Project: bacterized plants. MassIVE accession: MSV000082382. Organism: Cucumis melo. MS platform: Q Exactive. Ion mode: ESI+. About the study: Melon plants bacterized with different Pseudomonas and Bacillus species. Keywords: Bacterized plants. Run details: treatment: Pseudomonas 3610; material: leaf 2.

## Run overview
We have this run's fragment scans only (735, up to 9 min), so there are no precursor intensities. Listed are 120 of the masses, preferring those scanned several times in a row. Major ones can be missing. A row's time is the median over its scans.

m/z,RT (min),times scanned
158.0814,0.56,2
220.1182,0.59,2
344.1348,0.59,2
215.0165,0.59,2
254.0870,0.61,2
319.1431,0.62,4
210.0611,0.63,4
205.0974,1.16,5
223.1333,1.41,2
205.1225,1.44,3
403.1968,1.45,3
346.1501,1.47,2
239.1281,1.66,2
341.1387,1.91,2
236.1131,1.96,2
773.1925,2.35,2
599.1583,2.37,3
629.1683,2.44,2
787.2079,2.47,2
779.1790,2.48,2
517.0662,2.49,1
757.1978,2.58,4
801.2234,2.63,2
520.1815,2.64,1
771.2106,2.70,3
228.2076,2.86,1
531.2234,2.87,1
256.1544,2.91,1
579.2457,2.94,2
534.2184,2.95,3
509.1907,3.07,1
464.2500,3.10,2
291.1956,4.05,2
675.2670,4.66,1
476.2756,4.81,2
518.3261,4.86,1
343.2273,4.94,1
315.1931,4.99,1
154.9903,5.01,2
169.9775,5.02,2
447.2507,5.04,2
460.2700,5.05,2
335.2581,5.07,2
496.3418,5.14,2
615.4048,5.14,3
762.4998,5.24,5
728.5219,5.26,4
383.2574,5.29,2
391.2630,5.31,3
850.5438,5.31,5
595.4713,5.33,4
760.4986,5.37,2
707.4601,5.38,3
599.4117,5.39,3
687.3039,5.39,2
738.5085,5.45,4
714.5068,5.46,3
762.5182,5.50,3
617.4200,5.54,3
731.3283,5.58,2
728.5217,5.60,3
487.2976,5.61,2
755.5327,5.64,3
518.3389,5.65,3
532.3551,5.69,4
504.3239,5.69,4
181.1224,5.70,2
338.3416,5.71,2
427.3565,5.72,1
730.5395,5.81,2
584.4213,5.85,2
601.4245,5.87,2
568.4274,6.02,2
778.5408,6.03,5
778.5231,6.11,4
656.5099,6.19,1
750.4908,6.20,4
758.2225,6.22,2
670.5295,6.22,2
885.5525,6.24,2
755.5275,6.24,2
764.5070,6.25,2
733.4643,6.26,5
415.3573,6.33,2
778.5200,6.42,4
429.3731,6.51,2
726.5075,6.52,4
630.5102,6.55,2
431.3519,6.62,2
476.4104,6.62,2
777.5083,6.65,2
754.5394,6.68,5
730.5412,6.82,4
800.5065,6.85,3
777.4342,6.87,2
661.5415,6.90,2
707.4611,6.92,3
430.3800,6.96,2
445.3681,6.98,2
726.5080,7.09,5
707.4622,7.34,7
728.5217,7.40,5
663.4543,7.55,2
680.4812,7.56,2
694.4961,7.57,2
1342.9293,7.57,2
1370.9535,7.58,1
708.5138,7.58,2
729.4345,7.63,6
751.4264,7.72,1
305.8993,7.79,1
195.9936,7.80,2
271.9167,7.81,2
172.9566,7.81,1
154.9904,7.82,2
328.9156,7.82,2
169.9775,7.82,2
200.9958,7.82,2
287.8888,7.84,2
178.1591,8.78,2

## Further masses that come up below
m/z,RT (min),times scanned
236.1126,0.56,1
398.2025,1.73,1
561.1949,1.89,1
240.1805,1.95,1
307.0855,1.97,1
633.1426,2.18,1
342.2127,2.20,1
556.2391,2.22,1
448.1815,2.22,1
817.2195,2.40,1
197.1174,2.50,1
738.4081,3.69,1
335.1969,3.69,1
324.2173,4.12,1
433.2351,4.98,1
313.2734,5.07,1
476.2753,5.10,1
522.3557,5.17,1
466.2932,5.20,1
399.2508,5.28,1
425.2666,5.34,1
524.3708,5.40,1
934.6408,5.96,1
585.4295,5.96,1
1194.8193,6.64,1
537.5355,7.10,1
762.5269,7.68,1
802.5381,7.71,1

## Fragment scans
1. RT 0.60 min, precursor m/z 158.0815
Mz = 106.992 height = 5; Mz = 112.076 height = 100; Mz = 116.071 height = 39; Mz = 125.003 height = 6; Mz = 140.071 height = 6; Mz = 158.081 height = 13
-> C7H11NO3, seen as [M+H]+; assigned to N-acetylproline, CC(=O)N1CCCC1C(=O)O. Estimated probability 0.92.
Fragment ions: 112.076: C6H10NO+ loss of CH2O2; 116.071: C5H10NO2+ loss of C2H2O; 140.071: C7H10NO2+ loss of H2O; 158.081: C7H12NO3+ (precursor)
Chance of each structure for C7H11NO3 [M+H]+: 0.92 N-acetylproline, CC(=O)N1CCCC1C(=O)O; 0.08 not listed

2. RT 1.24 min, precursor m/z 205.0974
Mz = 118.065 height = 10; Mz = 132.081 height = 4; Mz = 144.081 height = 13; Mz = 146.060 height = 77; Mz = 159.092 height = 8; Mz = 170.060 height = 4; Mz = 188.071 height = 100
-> Tryptophan, C11H12N2O2, [M+H]+, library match (level 2). SMILES OC(=O)C(N)Cc1c[nH]c2ccccc12 Alternative with the same formula: O=C(O)CNCc1c[nH]c2ccccc12.
Fragment ions: 118.065: C8H8N+ loss of C3H5NO2; 132.081: C9H10N+ loss of C2H3NO2; 144.081: C10H10N+ loss of CH3NO2; 146.060: C9H8NO+ loss of C2H5NO; 159.092: C10H11N2+ loss of CH2O2; 170.060: C11H8NO+ loss of H2O + NH3; 188.071: C11H10NO2+ loss of NH3

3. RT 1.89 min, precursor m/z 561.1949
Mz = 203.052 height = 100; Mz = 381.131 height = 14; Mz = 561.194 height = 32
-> Tentatively Tanegoside (Not validated), COc1cc(C2OCC(C(OC3OC(CO)C(O)C(O)C3O)c3ccc(O)c(OC)c3)C2CO)ccc1O or a related isomer (C26H34O12, [M+Na]+). Estimated probability 0.54.
Fragment ions: 203.052: C6H12NaO6+; 381.131: C20H22NaO6+; 561.194: C26H34NaO12+ (precursor)
Chance of each structure for C26H34O12 [M+Na]+: 0.16 Tanegoside (Not validated), COc1cc(C2OCC(C(OC3OC(CO)C(O)C(O)C3O)c3ccc(O)c(OC)c3)C2CO)ccc1O; 0.84 not listed

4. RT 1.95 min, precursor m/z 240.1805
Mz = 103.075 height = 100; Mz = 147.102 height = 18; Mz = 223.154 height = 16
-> C10H22O5, seen as [M+NH4]+; assigned to Tetraglyme, COCCOCCOCCOCCOC. Estimated probability 0.97.
Fragment ions: 103.075: C5H11O2+ (*CCOCCOC); 147.102: C7H15O3+ (*CCOCCOCCOC); 223.154: C10H23O5+ loss of NH3
Chance of each structure for C10H22O5 [M+NH4]+: 0.97 Tetraglyme, COCCOCCOCCOCCOC; 0.03 not listed

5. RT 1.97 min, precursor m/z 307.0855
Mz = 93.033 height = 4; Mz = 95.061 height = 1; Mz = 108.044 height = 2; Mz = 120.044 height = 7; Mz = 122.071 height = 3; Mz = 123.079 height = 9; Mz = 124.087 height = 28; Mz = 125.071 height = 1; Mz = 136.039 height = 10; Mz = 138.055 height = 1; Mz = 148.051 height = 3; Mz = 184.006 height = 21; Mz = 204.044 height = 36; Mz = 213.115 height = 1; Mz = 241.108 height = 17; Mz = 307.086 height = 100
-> Likely Cc1cc(C)nc(NS(=O)(=O)c2ccc(NC=O)cc2)n1 (C13H14N4O3S, [M+H]+). Estimated probability 0.73. Class: Benzene and substituted derivatives.
Fragment ions: 93.033: C6H5O+; 108.044: C6H6NO+; 120.044: C7H6NO+ (*c1ccc(NC=O)cc1); 122.071: C6H8N3+ (*Nc1nc(C)cc(C)n1); 123.079: C6H9N3+•; 124.087: C6H10N3+ (*Nc1nc(C)cc(C)n1); 136.039: C7H6NO2+; 148.051: C7H6N3O+; 184.006: C7H6NO3S+ (*S(=O)(=O)c1ccc(NC=O)cc1); 204.044: C6H10N3O3S+; 241.108: C13H13N4O+ loss of H2O2S; 307.086: C13H15N4O3S+ (precursor)
Chance of each structure for C13H14N4O3S [M+H]+: 0.73 Cc1cc(C)nc(NS(=O)(=O)c2ccc(NC=O)cc2)n1; 0.27 not listed

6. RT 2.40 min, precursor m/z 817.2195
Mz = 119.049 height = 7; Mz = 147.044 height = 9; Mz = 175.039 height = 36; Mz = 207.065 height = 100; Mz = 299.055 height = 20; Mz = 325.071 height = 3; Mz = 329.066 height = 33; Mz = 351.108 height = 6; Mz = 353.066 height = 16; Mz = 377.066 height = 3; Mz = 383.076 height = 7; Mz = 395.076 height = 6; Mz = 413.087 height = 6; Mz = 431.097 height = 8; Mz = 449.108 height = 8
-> Tentatively 7-O-(6-sinapoylglucosyl)isoorientin, COc1cc(C=CC(=O)OCC2OC(Oc3cc4oc(-c5ccc(O)c(O)c5)cc(=O)c4c(O)c3C3OC(CO)C(O)C(O)C3O)C(O)C(O)C2O)cc(OC)c1O or a related isomer (C38H40O20, [M+H]+). Estimated probability 0.53. Class: Flavonoids.
Fragment ions: 119.049: C8H7O+; 147.044: C9H7O2+; 175.039: C10H7O3+; 207.065: C11H11O4+; 299.055: C16H11O6+; 329.066: C17H13O7+; 351.108: C17H19O8+; 353.066: C19H13O7+; 383.076: C20H15O8+; 395.076: C21H15O8+; 413.087: C21H17O9+; 431.097: C21H19O10+; 449.108: C21H21O11+
Chance of each structure for C38H40O20 [M+H]+: 0.27 7-O-(6-sinapoylglucosyl)isoorientin, COc1cc(C=CC(=O)OCC2OC(Oc3cc4oc(-c5ccc(O)c(O)c5)cc(=O)c4c(O)c3C3OC(CO)C(O)C(O)C3O)C(O)C(O)C2O)cc(OC)c1O; 0.73 not listed

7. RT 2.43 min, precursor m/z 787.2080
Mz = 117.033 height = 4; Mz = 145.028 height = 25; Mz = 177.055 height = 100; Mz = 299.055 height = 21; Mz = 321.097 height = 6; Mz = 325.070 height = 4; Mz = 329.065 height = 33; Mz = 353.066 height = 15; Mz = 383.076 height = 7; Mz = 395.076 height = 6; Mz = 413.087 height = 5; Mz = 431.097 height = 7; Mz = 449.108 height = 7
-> COc1cc(C=CC(=O)OCC2OC(OC3C(c4c(O)cc5oc(-c6ccc(O)c(O)c6)cc(=O)c5c4O)OC(CO)C(O)C3O)C(O)C(O)C2O)ccc1O or a close isomer (C37H38O19, [M+H]+). Estimated probability 0.99.
Fragment ions: 145.028: C9H5O2+; 177.055: C10H9O3+; 299.055: C16H11O6+; 321.097: C16H17O7+; 329.065: C17H13O7+; 353.066: C19H13O7+; 383.076: C20H15O8+; 395.076: C21H15O8+; 413.087: C21H17O9+; 431.097: C21H19O10+; 449.108: C21H21O11+
Chance of each structure for C37H38O19 [M+H]+: 0.19 COc1cc(C=CC(=O)OCC2OC(OC3C(c4c(O)cc5oc(-c6ccc(O)c(O)c6)cc(=O)c5c4O)OC(CO)C(O)C3O)C(O)C(O)C2O)ccc1O; 0.08 7-O-(6-feruoylglucosyl)isoorientin, COc1cc(C=CC(=O)OCC2OC(Oc3cc4oc(-c5ccc(O)c(O)c5)cc(=O)c4c(O)c3C3OC(CO)C(O)C(O)C3O)C(O)C(O)C2O)ccc1O; 0.73 not listed

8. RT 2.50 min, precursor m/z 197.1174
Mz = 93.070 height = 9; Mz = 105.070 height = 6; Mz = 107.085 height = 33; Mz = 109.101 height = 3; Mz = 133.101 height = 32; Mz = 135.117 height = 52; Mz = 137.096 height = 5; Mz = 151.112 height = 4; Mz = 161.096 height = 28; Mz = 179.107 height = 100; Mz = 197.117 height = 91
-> [M+H]+, C11H16O3, CC1(C)CC(O)CC2(C)OC(=O)C=C12, Loliolide [level 2].
Fragment ions: 93.070: C7H9+; 105.070: C8H9+ loss of C3H8O3; 107.085: C8H11+ loss of C3H6O3; 109.101: C8H13+ loss of C3H4O3; 133.101: C10H13+ loss of CH2O2 + H2O; 135.117: C10H15+ loss of CH2O3; 137.096: C9H13O+ loss of C2H4O2; 151.112: C10H15O+ loss of CH2O2; 161.096: C11H13O+ loss of 2 H2O; 179.107: C11H15O2+ loss of H2O; 197.117: C11H17O3+ (precursor)

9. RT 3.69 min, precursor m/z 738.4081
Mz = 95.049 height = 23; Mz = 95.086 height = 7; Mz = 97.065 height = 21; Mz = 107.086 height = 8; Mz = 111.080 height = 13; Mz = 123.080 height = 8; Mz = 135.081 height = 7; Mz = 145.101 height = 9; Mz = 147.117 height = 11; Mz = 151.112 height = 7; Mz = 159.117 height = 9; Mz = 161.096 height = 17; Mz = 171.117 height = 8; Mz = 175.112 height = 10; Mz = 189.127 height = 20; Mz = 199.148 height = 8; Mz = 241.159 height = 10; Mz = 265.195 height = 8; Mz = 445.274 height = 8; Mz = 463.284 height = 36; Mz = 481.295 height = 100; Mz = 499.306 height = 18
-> [M+NH4]+ of C38H56O13. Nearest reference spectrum Cucurbitacin B 2-O-beta-D-glucoside, CC12CC(O)C(C(C)(O)C(=O)C=CC(C)(C)OC(C)=O)C1(C)CC(=O)C1(C)C3CC(OC4OC(CO)C(O)C(O)C4O)C(=O)C(C)(C)C3=CCC12; the fit is partial, so an isomer is as likely.
Fragment ions: 95.049: C6H7O+; 95.086: C7H11+; 97.065: C6H9O+; 107.086: C8H11+; 111.080: C7H11O+; 123.080: C8H11O+; 135.081: C9H11O+; 145.101: C11H13+; 147.117: C11H15+; 151.112: C10H15O+; 159.117: C12H15+; 161.096: C11H13O+; 171.117: C13H15+; 175.112: C12H15O+; 189.127: C13H17O+; 199.148: C15H19+; 241.159: C17H21O+; 265.195: C20H25+; 481.295: C30H41O5+

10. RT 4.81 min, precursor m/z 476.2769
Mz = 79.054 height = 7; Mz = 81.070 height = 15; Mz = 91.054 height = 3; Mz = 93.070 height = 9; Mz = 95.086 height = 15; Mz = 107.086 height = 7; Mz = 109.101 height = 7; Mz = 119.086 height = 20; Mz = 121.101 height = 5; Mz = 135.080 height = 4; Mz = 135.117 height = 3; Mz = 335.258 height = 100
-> lysophosphatidylethanolamine; LPE 18:3; C23H42NO7P; [M+H]+.
Fragment ions: 79.054: C6H7+; 81.070: C6H9+; 93.070: C7H9+; 95.086: C7H11+; 107.086: C8H11+; 109.101: C8H13+; 119.086: C9H11+; 121.101: C9H13+; 135.080: C9H11O+; 335.258: C21H35O3+

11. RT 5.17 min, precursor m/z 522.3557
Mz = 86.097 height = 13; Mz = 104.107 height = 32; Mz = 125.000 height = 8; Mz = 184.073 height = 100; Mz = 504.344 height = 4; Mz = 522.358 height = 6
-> Fragments are those of a lysophosphatidylcholine. Mass fits LPC 18:1, C26H52NO7P, as [M+H]+. The chain is known only by its carbons and double bonds.
Fragment ions: 86.097: C5H12N+; 104.107: C5H14NO+; 125.000: C2H6O4P+; 184.073: C5H15NO4P+; 522.358: C26H53NO7P+ (precursor)

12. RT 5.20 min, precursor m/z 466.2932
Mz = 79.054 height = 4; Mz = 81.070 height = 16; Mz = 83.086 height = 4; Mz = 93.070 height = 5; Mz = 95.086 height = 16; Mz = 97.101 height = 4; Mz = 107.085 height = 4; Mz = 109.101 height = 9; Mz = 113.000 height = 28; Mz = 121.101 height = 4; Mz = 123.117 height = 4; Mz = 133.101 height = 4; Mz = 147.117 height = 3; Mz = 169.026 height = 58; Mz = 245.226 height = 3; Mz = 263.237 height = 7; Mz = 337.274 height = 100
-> Tentatively CCCCCC=CCC=CCCCCCCCC(=O)OCC(O)COP(=O)(O)OC or a related isomer (C22H41O7P, [M+NH4]+). Estimated probability 0.52. Class: Glycerophospholipids.
Fragment ions: 81.070: C6H9+; 83.086: C6H11+; 93.070: C7H9+; 95.086: C7H11+; 107.085: C8H11+; 109.101: C8H13+; 113.000: CH6O4P+; 123.117: C9H15+; 169.026: C4H10O5P+; 263.237: C18H31O+; 337.274: C21H37O3+

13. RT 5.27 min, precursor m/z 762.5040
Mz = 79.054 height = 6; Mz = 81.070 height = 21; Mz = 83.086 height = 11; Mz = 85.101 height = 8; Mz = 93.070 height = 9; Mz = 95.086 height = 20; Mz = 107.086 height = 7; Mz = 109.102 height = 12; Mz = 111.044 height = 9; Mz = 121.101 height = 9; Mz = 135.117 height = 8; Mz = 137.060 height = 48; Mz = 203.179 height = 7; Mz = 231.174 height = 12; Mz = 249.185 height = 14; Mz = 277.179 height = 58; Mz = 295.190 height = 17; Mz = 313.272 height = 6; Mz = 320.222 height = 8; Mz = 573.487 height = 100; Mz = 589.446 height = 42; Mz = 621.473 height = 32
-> Tentatively the lipid PE 36:4 (C41H74NO8P, [M+Na]+). This ion alone may not settle the call. Estimated probability 0.68.
Fragment ions: 79.054: C6H7+; 81.070: C6H9+; 83.086: C6H11+; 85.101: C6H13+; 93.070: C7H9+; 95.086: C7H11+; 107.086: C8H11+; 109.102: C8H13+; 111.044: C6H7O2+; 121.101: C9H13+; 135.117: C10H15+; 137.060: C8H9O2+; 203.179: C15H23+; 231.174: C16H23O+; 249.185: C16H25O2+; 277.179: C17H25O3+; 295.190: C17H27O4+; 313.272: C19H37O3+; 320.222: C19H30NO3+

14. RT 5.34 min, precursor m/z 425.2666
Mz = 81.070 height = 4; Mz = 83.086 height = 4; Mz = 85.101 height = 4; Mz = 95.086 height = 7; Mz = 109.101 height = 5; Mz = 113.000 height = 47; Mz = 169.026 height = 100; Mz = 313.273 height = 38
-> Tentatively CCCCCCCCCCCCCCCC(=O)OCC(O)COP(=O)(O)OC or a related isomer (C20H41O7P, [M+H]+). Estimated probability 0.62.
Fragment ions: 85.101: C6H13+; 95.086: C7H11+; 109.101: C8H13+; 113.000: CH6O4P+; 169.026: C4H10O5P+; 313.273: C19H37O3+

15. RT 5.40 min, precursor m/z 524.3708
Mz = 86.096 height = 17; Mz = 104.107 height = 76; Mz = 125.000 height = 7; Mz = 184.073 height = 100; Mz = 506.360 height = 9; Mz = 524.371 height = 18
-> Lipid: LPC 18:0 (C26H54NO7P, [M+H]+). The spectrum gives chain length, not branching or attachment site.
Fragment ions: 86.096: C5H12N+; 104.107: C5H14NO+; 125.000: C2H6O4P+; 184.073: C5H15NO4P+; 506.360: C26H53NO6P+ loss of H2O; 524.371: C26H55NO7P+ (precursor)

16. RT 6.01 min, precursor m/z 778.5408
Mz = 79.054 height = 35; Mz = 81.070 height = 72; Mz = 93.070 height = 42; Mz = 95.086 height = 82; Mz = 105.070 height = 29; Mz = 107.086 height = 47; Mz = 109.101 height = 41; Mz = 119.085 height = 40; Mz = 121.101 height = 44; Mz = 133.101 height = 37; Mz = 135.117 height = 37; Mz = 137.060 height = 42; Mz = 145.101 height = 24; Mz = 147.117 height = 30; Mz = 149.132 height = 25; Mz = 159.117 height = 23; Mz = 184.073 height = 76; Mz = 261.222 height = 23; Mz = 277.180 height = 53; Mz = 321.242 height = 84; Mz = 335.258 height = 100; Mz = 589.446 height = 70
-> Level 3: PC 36:6 | C44H76NO8P | [M+H]+. Only the total of carbons and double bonds is known.
Fragment ions: 79.054: C6H7+; 81.070: C6H9+; 93.070: C7H9+; 95.086: C7H11+; 105.070: C8H9+; 107.086: C8H11+; 109.101: C8H13+; 119.085: C9H11+; 121.101: C9H13+; 133.101: C10H13+; 135.117: C10H15+; 137.060: C8H9O2+; 145.101: C11H13+; 147.117: C11H15+; 149.132: C11H17+; 159.117: C12H15+; 184.073: C5H15NO4P+; 261.222: C18H29O+; 277.180: C17H25O3+; 321.242: C20H33O3+; 335.258: C21H35O3+

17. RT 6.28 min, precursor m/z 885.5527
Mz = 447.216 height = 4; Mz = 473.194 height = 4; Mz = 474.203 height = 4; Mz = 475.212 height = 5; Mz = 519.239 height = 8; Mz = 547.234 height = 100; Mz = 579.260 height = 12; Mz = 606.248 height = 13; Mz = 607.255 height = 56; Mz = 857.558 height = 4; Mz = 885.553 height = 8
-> Tentatively Pheophytin-b, C=Cc1c(C)c2cc3nc(c4c5[nH]c(cc6nc(cc1[nH]2)C(C=O)=C6CC)c(C)c5C(=O)C4C(=O)OC)C(CCC(=O)OCC=C(C)CCCC(C)CCCC(C)CCCC(C)C)C3C or a related isomer (C55H72N4O6, [M+H]+). Estimated probability 0.66. Class: Tetrapyrroles and derivatives.
Fragment ions: 519.239: C32H31N4O3+; 547.234: C33H31N4O4+; 579.260: C34H35N4O5+; 606.248: C35H34N4O6+•; 607.255: C35H35N4O6+; 885.553: C55H73N4O6+ (precursor)

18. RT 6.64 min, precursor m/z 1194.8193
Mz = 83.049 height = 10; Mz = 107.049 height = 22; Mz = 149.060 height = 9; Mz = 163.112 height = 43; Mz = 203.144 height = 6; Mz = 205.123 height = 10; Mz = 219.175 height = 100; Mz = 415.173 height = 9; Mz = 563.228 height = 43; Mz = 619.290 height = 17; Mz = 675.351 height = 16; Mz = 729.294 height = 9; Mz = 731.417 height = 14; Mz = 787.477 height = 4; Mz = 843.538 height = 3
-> Likely Antioxidant 1010, CC(C)(C)c1cc(CCC(=O)OCC(COC(=O)CCc2cc(C(C)(C)C)c(O)c(C(C)(C)C)c2)(COC(=O)CCc2cc(C(C)(C)C)c(O)c(C(C)(C)C)c2)COC(=O)CCc2cc(C(C)(C)C)c(O)c(C(C)(C)C)c2)cc(C(C)(C)C)c1O (C73H108O12, [M+NH4]+). Estimated probability 0.85.
Fragment ions: 83.049: C5H7O+; 107.049: C7H7O+ hydroxybenzyl; 149.060: C9H9O2+; 163.112: C11H15O+; 203.144: C14H19O+; 205.123: C13H17O2+; 219.175: C15H23O+ (*Cc1cc(C(C)(C)C)c(O)c(C(C)(C)C)c1); 675.351: C40H51O9+; 731.417: C44H59O9+
Chance of each structure for C73H108O12 [M+NH4]+: 0.85 Antioxidant 1010, CC(C)(C)c1cc(CCC(=O)OCC(COC(=O)CCc2cc(C(C)(C)C)c(O)c(C(C)(C)C)c2)(COC(=O)CCc2cc(C(C)(C)C)c(O)c(C(C)(C)C)c2)COC(=O)CCc2cc(C(C)(C)C)c(O)c(C(C)(C)C)c2)cc(C(C)(C)C)c1O; 0.15 not listed

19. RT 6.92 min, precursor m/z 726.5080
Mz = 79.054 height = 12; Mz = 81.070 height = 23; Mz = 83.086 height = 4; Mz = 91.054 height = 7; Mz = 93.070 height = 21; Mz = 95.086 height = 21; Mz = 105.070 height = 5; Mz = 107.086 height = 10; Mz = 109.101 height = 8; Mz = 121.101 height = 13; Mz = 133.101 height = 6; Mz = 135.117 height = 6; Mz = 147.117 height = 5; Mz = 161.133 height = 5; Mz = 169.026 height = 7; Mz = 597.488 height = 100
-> Tentatively CCC=CCC=CCC=CCCCCCCCC(=O)OC(COC(=O)CCCCCCCC=CCC=CCCCCC)COP(=O)(O)OC or a related isomer (C40H69O8P, [M+NH4]+). Estimated probability 0.66.
Fragment ions: 79.054: C6H7+; 81.070: C6H9+; 83.086: C6H11+; 91.054: C7H7+; 93.070: C7H9+; 95.086: C7H11+; 105.070: C8H9+; 107.086: C8H11+; 109.101: C8H13+; 121.101: C9H13+; 133.101: C10H13+; 135.117: C10H15+; 147.117: C11H15+; 161.133: C12H17+; 169.026: C4H10O5P+; 597.488: C39H65O4+

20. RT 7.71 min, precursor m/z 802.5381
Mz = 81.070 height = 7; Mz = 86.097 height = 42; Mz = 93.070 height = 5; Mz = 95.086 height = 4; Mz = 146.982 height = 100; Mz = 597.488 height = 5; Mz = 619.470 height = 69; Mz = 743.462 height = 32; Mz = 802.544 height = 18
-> [M+Na]+ of PC 36:5, C44H78NO8P. Estimated probability 0.94.
Fragment ions: 81.070: C6H9+; 86.097: C5H12N+; 93.070: C7H9+; 146.982: C2H5NaO4P+; 597.488: C39H65O4+; 743.462: C41H69NaO8P+ loss of C3H9N; 802.544: C44H78NNaO8P+ (precursor)

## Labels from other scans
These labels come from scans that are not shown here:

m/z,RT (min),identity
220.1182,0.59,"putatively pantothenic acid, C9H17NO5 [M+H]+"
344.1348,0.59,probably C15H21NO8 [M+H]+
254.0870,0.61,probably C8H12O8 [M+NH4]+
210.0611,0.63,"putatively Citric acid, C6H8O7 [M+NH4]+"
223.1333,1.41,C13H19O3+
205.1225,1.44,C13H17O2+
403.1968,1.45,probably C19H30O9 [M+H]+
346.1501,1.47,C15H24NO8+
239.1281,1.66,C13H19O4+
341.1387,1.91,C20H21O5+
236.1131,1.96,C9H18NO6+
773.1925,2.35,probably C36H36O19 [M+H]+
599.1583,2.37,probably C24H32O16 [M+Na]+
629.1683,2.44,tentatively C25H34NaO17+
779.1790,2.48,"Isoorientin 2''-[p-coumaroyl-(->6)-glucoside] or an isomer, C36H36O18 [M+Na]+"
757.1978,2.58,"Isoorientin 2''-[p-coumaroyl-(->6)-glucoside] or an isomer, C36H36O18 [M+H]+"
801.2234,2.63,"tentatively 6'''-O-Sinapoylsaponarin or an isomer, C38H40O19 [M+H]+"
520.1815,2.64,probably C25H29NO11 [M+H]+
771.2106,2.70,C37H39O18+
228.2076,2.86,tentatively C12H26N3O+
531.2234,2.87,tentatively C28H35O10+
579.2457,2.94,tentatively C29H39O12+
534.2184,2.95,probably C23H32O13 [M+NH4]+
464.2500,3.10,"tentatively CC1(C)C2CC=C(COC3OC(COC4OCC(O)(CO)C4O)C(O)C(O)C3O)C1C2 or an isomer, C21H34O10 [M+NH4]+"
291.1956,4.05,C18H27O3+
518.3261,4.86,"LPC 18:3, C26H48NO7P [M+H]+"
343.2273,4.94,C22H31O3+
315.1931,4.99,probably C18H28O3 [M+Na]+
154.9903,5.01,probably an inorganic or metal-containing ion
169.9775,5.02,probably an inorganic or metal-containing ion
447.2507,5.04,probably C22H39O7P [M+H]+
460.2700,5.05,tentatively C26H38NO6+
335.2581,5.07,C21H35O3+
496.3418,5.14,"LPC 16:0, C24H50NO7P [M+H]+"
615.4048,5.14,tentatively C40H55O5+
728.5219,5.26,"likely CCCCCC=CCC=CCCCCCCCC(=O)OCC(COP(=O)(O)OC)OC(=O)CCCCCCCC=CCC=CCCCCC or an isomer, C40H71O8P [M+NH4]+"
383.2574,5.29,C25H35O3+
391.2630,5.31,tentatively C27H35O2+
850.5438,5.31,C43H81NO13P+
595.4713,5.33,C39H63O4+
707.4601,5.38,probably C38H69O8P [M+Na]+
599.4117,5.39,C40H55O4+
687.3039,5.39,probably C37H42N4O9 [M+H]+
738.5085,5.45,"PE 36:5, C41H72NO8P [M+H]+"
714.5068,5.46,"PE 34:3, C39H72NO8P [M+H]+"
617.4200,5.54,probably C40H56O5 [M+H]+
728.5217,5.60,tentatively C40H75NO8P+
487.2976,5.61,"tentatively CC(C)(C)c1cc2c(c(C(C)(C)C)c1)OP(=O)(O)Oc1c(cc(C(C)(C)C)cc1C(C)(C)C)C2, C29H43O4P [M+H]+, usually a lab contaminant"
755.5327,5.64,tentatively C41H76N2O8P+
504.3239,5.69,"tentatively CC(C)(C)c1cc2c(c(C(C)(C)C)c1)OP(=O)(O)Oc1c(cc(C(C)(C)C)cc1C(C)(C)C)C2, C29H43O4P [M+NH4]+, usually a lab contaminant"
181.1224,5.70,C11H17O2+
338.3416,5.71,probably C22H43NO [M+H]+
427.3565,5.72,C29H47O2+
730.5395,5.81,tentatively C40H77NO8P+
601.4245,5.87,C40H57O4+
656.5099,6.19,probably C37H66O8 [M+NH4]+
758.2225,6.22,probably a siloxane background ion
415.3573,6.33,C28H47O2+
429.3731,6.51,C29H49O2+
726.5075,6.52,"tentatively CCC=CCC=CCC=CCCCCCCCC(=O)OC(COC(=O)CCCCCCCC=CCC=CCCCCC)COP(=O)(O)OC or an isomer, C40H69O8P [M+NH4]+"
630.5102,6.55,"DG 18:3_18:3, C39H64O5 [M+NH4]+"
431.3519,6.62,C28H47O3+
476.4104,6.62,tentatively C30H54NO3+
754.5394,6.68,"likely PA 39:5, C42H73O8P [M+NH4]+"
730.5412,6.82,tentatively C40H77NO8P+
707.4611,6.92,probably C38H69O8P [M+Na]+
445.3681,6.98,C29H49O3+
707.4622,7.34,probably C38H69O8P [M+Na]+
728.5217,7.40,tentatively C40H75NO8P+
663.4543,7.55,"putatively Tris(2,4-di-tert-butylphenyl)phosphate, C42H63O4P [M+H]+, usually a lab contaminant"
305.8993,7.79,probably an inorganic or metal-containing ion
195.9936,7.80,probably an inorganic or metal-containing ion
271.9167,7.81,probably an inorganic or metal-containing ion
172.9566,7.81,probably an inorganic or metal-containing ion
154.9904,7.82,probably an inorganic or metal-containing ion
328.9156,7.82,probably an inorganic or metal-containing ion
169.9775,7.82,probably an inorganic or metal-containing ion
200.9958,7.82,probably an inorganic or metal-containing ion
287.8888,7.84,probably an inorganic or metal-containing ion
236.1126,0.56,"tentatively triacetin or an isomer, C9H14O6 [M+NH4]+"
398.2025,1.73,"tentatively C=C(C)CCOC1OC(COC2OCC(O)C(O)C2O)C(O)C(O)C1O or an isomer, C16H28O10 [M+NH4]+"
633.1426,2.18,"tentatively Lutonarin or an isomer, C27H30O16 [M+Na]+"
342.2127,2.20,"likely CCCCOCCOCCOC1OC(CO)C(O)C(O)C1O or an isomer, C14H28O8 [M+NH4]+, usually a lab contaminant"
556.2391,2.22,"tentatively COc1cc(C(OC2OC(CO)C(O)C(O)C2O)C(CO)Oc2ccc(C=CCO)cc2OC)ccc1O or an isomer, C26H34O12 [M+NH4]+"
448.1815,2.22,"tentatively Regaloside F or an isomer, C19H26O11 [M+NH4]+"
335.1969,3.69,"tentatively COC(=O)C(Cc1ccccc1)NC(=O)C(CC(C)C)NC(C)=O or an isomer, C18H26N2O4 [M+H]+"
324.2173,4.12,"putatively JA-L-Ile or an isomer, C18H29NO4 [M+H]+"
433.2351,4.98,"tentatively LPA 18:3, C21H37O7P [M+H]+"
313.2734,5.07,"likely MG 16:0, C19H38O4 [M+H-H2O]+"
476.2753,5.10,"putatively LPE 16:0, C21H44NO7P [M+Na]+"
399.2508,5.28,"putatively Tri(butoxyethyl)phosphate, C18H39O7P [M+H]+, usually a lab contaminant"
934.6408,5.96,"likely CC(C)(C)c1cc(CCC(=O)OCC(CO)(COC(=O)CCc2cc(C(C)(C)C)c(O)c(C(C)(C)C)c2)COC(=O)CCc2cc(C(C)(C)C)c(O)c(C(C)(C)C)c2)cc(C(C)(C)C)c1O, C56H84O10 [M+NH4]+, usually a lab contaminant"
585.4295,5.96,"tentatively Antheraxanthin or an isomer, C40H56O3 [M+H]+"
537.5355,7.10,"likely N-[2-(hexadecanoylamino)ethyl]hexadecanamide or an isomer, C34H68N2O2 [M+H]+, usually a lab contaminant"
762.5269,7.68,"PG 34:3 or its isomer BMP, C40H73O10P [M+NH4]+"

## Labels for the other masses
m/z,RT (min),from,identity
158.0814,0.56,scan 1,"N-acetylproline, C7H11NO3 [M+H]+"
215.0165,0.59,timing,probably [M+Na]+ of the molecule that gives 210.0611 (putatively Citric acid)
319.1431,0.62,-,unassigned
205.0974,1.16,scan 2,"putatively Tryptophan or an isomer, C11H12N2O2 [M+H]+"
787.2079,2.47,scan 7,"COc1cc(C=CC(=O)OCC2OC(OC3C(c4c(O)cc5oc(-c6ccc(O)c(O)c6)cc(=O)c5c4O)OC(CO)C(O)C3O)C(O)C(O)C2O)ccc1O or an isomer, C37H38O19 [M+H]+"
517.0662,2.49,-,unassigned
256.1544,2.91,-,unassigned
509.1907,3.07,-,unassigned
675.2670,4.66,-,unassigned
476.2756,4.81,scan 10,"LPE 18:3, C23H42NO7P [M+H]+"
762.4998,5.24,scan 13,"tentatively PE 36:4, C41H74NO8P [M+Na]+"
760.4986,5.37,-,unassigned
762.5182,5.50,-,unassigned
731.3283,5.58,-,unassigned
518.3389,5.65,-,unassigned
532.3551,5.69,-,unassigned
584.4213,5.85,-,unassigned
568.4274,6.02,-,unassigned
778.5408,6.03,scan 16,"PC 36:6, C44H76NO8P [M+H]+"
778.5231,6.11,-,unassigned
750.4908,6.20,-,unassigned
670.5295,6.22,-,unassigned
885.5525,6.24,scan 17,"tentatively Pheophytin-b or an isomer, C55H72N4O6 [M+H]+"
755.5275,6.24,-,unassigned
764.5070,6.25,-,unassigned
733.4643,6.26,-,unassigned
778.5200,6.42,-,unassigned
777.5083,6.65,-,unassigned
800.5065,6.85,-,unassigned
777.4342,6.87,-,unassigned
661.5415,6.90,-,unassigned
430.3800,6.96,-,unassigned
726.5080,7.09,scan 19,"tentatively CCC=CCC=CCC=CCCCCCCCC(=O)OC(COC(=O)CCCCCCCC=CCC=CCCCCC)COP(=O)(O)OC or an isomer, C40H69O8P [M+NH4]+"
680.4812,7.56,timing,"probably [M+NH4]+ of the molecule that gives 663.4543 (putatively Tris(2,4-di-tert-butylphenyl)phosphate), usually a lab contaminant"
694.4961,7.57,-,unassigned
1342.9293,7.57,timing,"probably [2M+NH4]+ of the molecule that gives 663.4543 (putatively Tris(2,4-di-tert-butylphenyl)phosphate), usually a lab contaminant"
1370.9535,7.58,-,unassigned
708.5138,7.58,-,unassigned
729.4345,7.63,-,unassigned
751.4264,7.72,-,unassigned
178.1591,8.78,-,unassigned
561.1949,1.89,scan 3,"tentatively Tanegoside (Not validated) or an isomer, C26H34O12 [M+Na]+"
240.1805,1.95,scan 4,"Tetraglyme, C10H22O5 [M+NH4]+, usually a lab contaminant"
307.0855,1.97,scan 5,"likely Cc1cc(C)nc(NS(=O)(=O)c2ccc(NC=O)cc2)n1, C13H14N4O3S [M+H]+"
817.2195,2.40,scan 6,"tentatively 7-O-(6-sinapoylglucosyl)isoorientin or an isomer, C38H40O20 [M+H]+"
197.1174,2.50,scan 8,"putatively Loliolide, C11H16O3 [M+H]+"
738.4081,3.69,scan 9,"tentatively Cucurbitacin B 2-O-beta-D-glucoside or an isomer, C38H56O13 [M+NH4]+"
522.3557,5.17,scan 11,"LPC 18:1, C26H52NO7P [M+H]+"
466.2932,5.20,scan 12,"tentatively CCCCCC=CCC=CCCCCCCCC(=O)OCC(O)COP(=O)(O)OC or an isomer, C22H41O7P [M+NH4]+"
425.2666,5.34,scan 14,"tentatively CCCCCCCCCCCCCCCC(=O)OCC(O)COP(=O)(O)OC or an isomer, C20H41O7P [M+H]+"
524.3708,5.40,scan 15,"LPC 18:0, C26H54NO7P [M+H]+"
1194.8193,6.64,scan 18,"likely Antioxidant 1010, C73H108O12 [M+NH4]+, usually a lab contaminant"
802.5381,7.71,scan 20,"PC 36:5, C44H78NO8P [M+Na]+"

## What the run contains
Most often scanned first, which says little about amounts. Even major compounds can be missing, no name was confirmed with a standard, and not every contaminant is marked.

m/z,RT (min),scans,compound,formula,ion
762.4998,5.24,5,tentatively PE 36:4,C41H74NO8P,[M+Na]+
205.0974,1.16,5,putatively Tryptophan or an isomer,C11H12N2O2,[M+H]+
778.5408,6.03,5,PC 36:6,C44H76NO8P,[M+H]+
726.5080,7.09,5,tentatively CCC=CCC=CCC=CCCCCCCCC(=O)OC(COC(=O)CCCCCCCC=CCC=CCCCCC)COP(=O)(O)OC or an isomer,C40H69O8P,[M+NH4]+
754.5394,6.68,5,likely PA 39:5,C42H73O8P,[M+NH4]+
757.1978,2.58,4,Isoorientin 2''-[p-coumaroyl-(->6)-glucoside] or an isomer,C36H36O18,[M+H]+
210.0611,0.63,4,putatively Citric acid,C6H8O7,[M+NH4]+
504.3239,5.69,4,"tentatively CC(C)(C)c1cc2c(c(C(C)(C)C)c1)OP(=O)(O)Oc1c(cc(C(C)(C)C)cc1C(C)(C)C)C2, usually a lab contaminant",C29H43O4P,[M+NH4]+
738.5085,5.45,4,PE 36:5,C41H72NO8P,[M+H]+
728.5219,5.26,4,likely CCCCCC=CCC=CCCCCCCCC(=O)OCC(COP(=O)(O)OC)OC(=O)CCCCCCCC=CCC=CCCCCC or an isomer,C40H71O8P,[M+NH4]+
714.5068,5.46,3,PE 34:3,C39H72NO8P,[M+H]+
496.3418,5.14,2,LPC 16:0,C24H50NO7P,[M+H]+
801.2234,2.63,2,tentatively 6'''-O-Sinapoylsaponarin or an isomer,C38H40O19,[M+H]+
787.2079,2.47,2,COc1cc(C=CC(=O)OCC2OC(OC3C(c4c(O)cc5oc(-c6ccc(O)c(O)c6)cc(=O)c5c4O)OC(CO)C(O)C3O)C(O)C(O)C2O)ccc1O or an isomer,C37H38O19,[M+H]+
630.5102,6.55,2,DG 18:3_18:3,C39H64O5,[M+NH4]+
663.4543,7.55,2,"putatively Tris(2,4-di-tert-butylphenyl)phosphate, usually a lab contaminant",C42H63O4P,[M+H]+
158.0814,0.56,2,N-acetylproline,C7H11NO3,[M+H]+
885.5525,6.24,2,tentatively Pheophytin-b or an isomer,C55H72N4O6,[M+H]+
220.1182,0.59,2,putatively pantothenic acid,C9H17NO5,[M+H]+
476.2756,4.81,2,LPE 18:3,C23H42NO7P,[M+H]+
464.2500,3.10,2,tentatively CC1(C)C2CC=C(COC3OC(COC4OCC(O)(CO)C4O)C(O)C(O)C3O)C1C2 or an isomer,C21H34O10,[M+NH4]+
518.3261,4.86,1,LPC 18:3,C26H48NO7P,[M+H]+
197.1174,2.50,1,putatively Loliolide,C11H16O3,[M+H]+
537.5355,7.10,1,"likely N-[2-(hexadecanoylamino)ethyl]hexadecanamide or an isomer, usually a lab contaminant",C34H68N2O2,[M+H]+
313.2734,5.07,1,likely MG 16:0,C19H38O4,[M+H-H2O]+
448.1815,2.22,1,tentatively Regaloside F or an isomer,C19H26O11,[M+NH4]+
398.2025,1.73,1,tentatively C=C(C)CCOC1OC(COC2OCC(O)C(O)C2O)C(O)C(O)C1O or an isomer,C16H28O10,[M+NH4]+
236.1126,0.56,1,tentatively triacetin or an isomer,C9H14O6,[M+NH4]+
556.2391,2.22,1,tentatively COc1cc(C(OC2OC(CO)C(O)C(O)C2O)C(CO)Oc2ccc(C=CCO)cc2OC)ccc1O or an isomer,C26H34O12,[M+NH4]+
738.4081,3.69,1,tentatively Cucurbitacin B 2-O-beta-D-glucoside or an isomer,C38H56O13,[M+NH4]+
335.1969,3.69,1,tentatively COC(=O)C(Cc1ccccc1)NC(=O)C(CC(C)C)NC(C)=O or an isomer,C18H26N2O4,[M+H]+
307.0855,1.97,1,likely Cc1cc(C)nc(NS(=O)(=O)c2ccc(NC=O)cc2)n1,C13H14N4O3S,[M+H]+
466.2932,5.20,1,tentatively CCCCCC=CCC=CCCCCCCCC(=O)OCC(O)COP(=O)(O)OC or an isomer,C22H41O7P,[M+NH4]+
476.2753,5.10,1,putatively LPE 16:0,C21H44NO7P,[M+Na]+
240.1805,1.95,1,"Tetraglyme, usually a lab contaminant",C10H22O5,[M+NH4]+
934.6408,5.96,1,"likely CC(C)(C)c1cc(CCC(=O)OCC(CO)(COC(=O)CCc2cc(C(C)(C)C)c(O)c(C(C)(C)C)c2)COC(=O)CCc2cc(C(C)(C)C)c(O)c(C(C)(C)C)c2)cc(C(C)(C)C)c1O, usually a lab contaminant",C56H84O10,[M+NH4]+
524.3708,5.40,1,LPC 18:0,C26H54NO7P,[M+H]+
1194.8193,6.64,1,"likely Antioxidant 1010, usually a lab contaminant",C73H108O12,[M+NH4]+
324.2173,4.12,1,putatively JA-L-Ile or an isomer,C18H29NO4,[M+H]+
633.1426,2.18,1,tentatively Lutonarin or an isomer,C27H30O16,[M+Na]+
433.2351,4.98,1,tentatively LPA 18:3,C21H37O7P,[M+H]+
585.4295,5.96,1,tentatively Antheraxanthin or an isomer,C40H56O3,[M+H]+
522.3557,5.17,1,LPC 18:1,C26H52NO7P,[M+H]+
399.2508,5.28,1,"putatively Tri(butoxyethyl)phosphate, usually a lab contaminant",C18H39O7P,[M+H]+
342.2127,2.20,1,"likely CCCCOCCOCCOC1OC(CO)C(O)C(O)C1O or an isomer, usually a lab contaminant",C14H28O8,[M+NH4]+
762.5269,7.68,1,PG 34:3 or its isomer BMP,C40H73O10P,[M+NH4]+
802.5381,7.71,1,PC 36:5,C44H78NO8P,[M+Na]+
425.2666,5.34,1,tentatively CCCCCCCCCCCCCCCC(=O)OCC(O)COP(=O)(O)OC or an isomer,C20H41O7P,[M+H]+
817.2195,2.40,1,tentatively 7-O-(6-sinapoylglucosyl)isoorientin or an isomer,C38H40O20,[M+H]+
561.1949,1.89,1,tentatively Tanegoside (Not validated) or an isomer,C26H34O12,[M+Na]+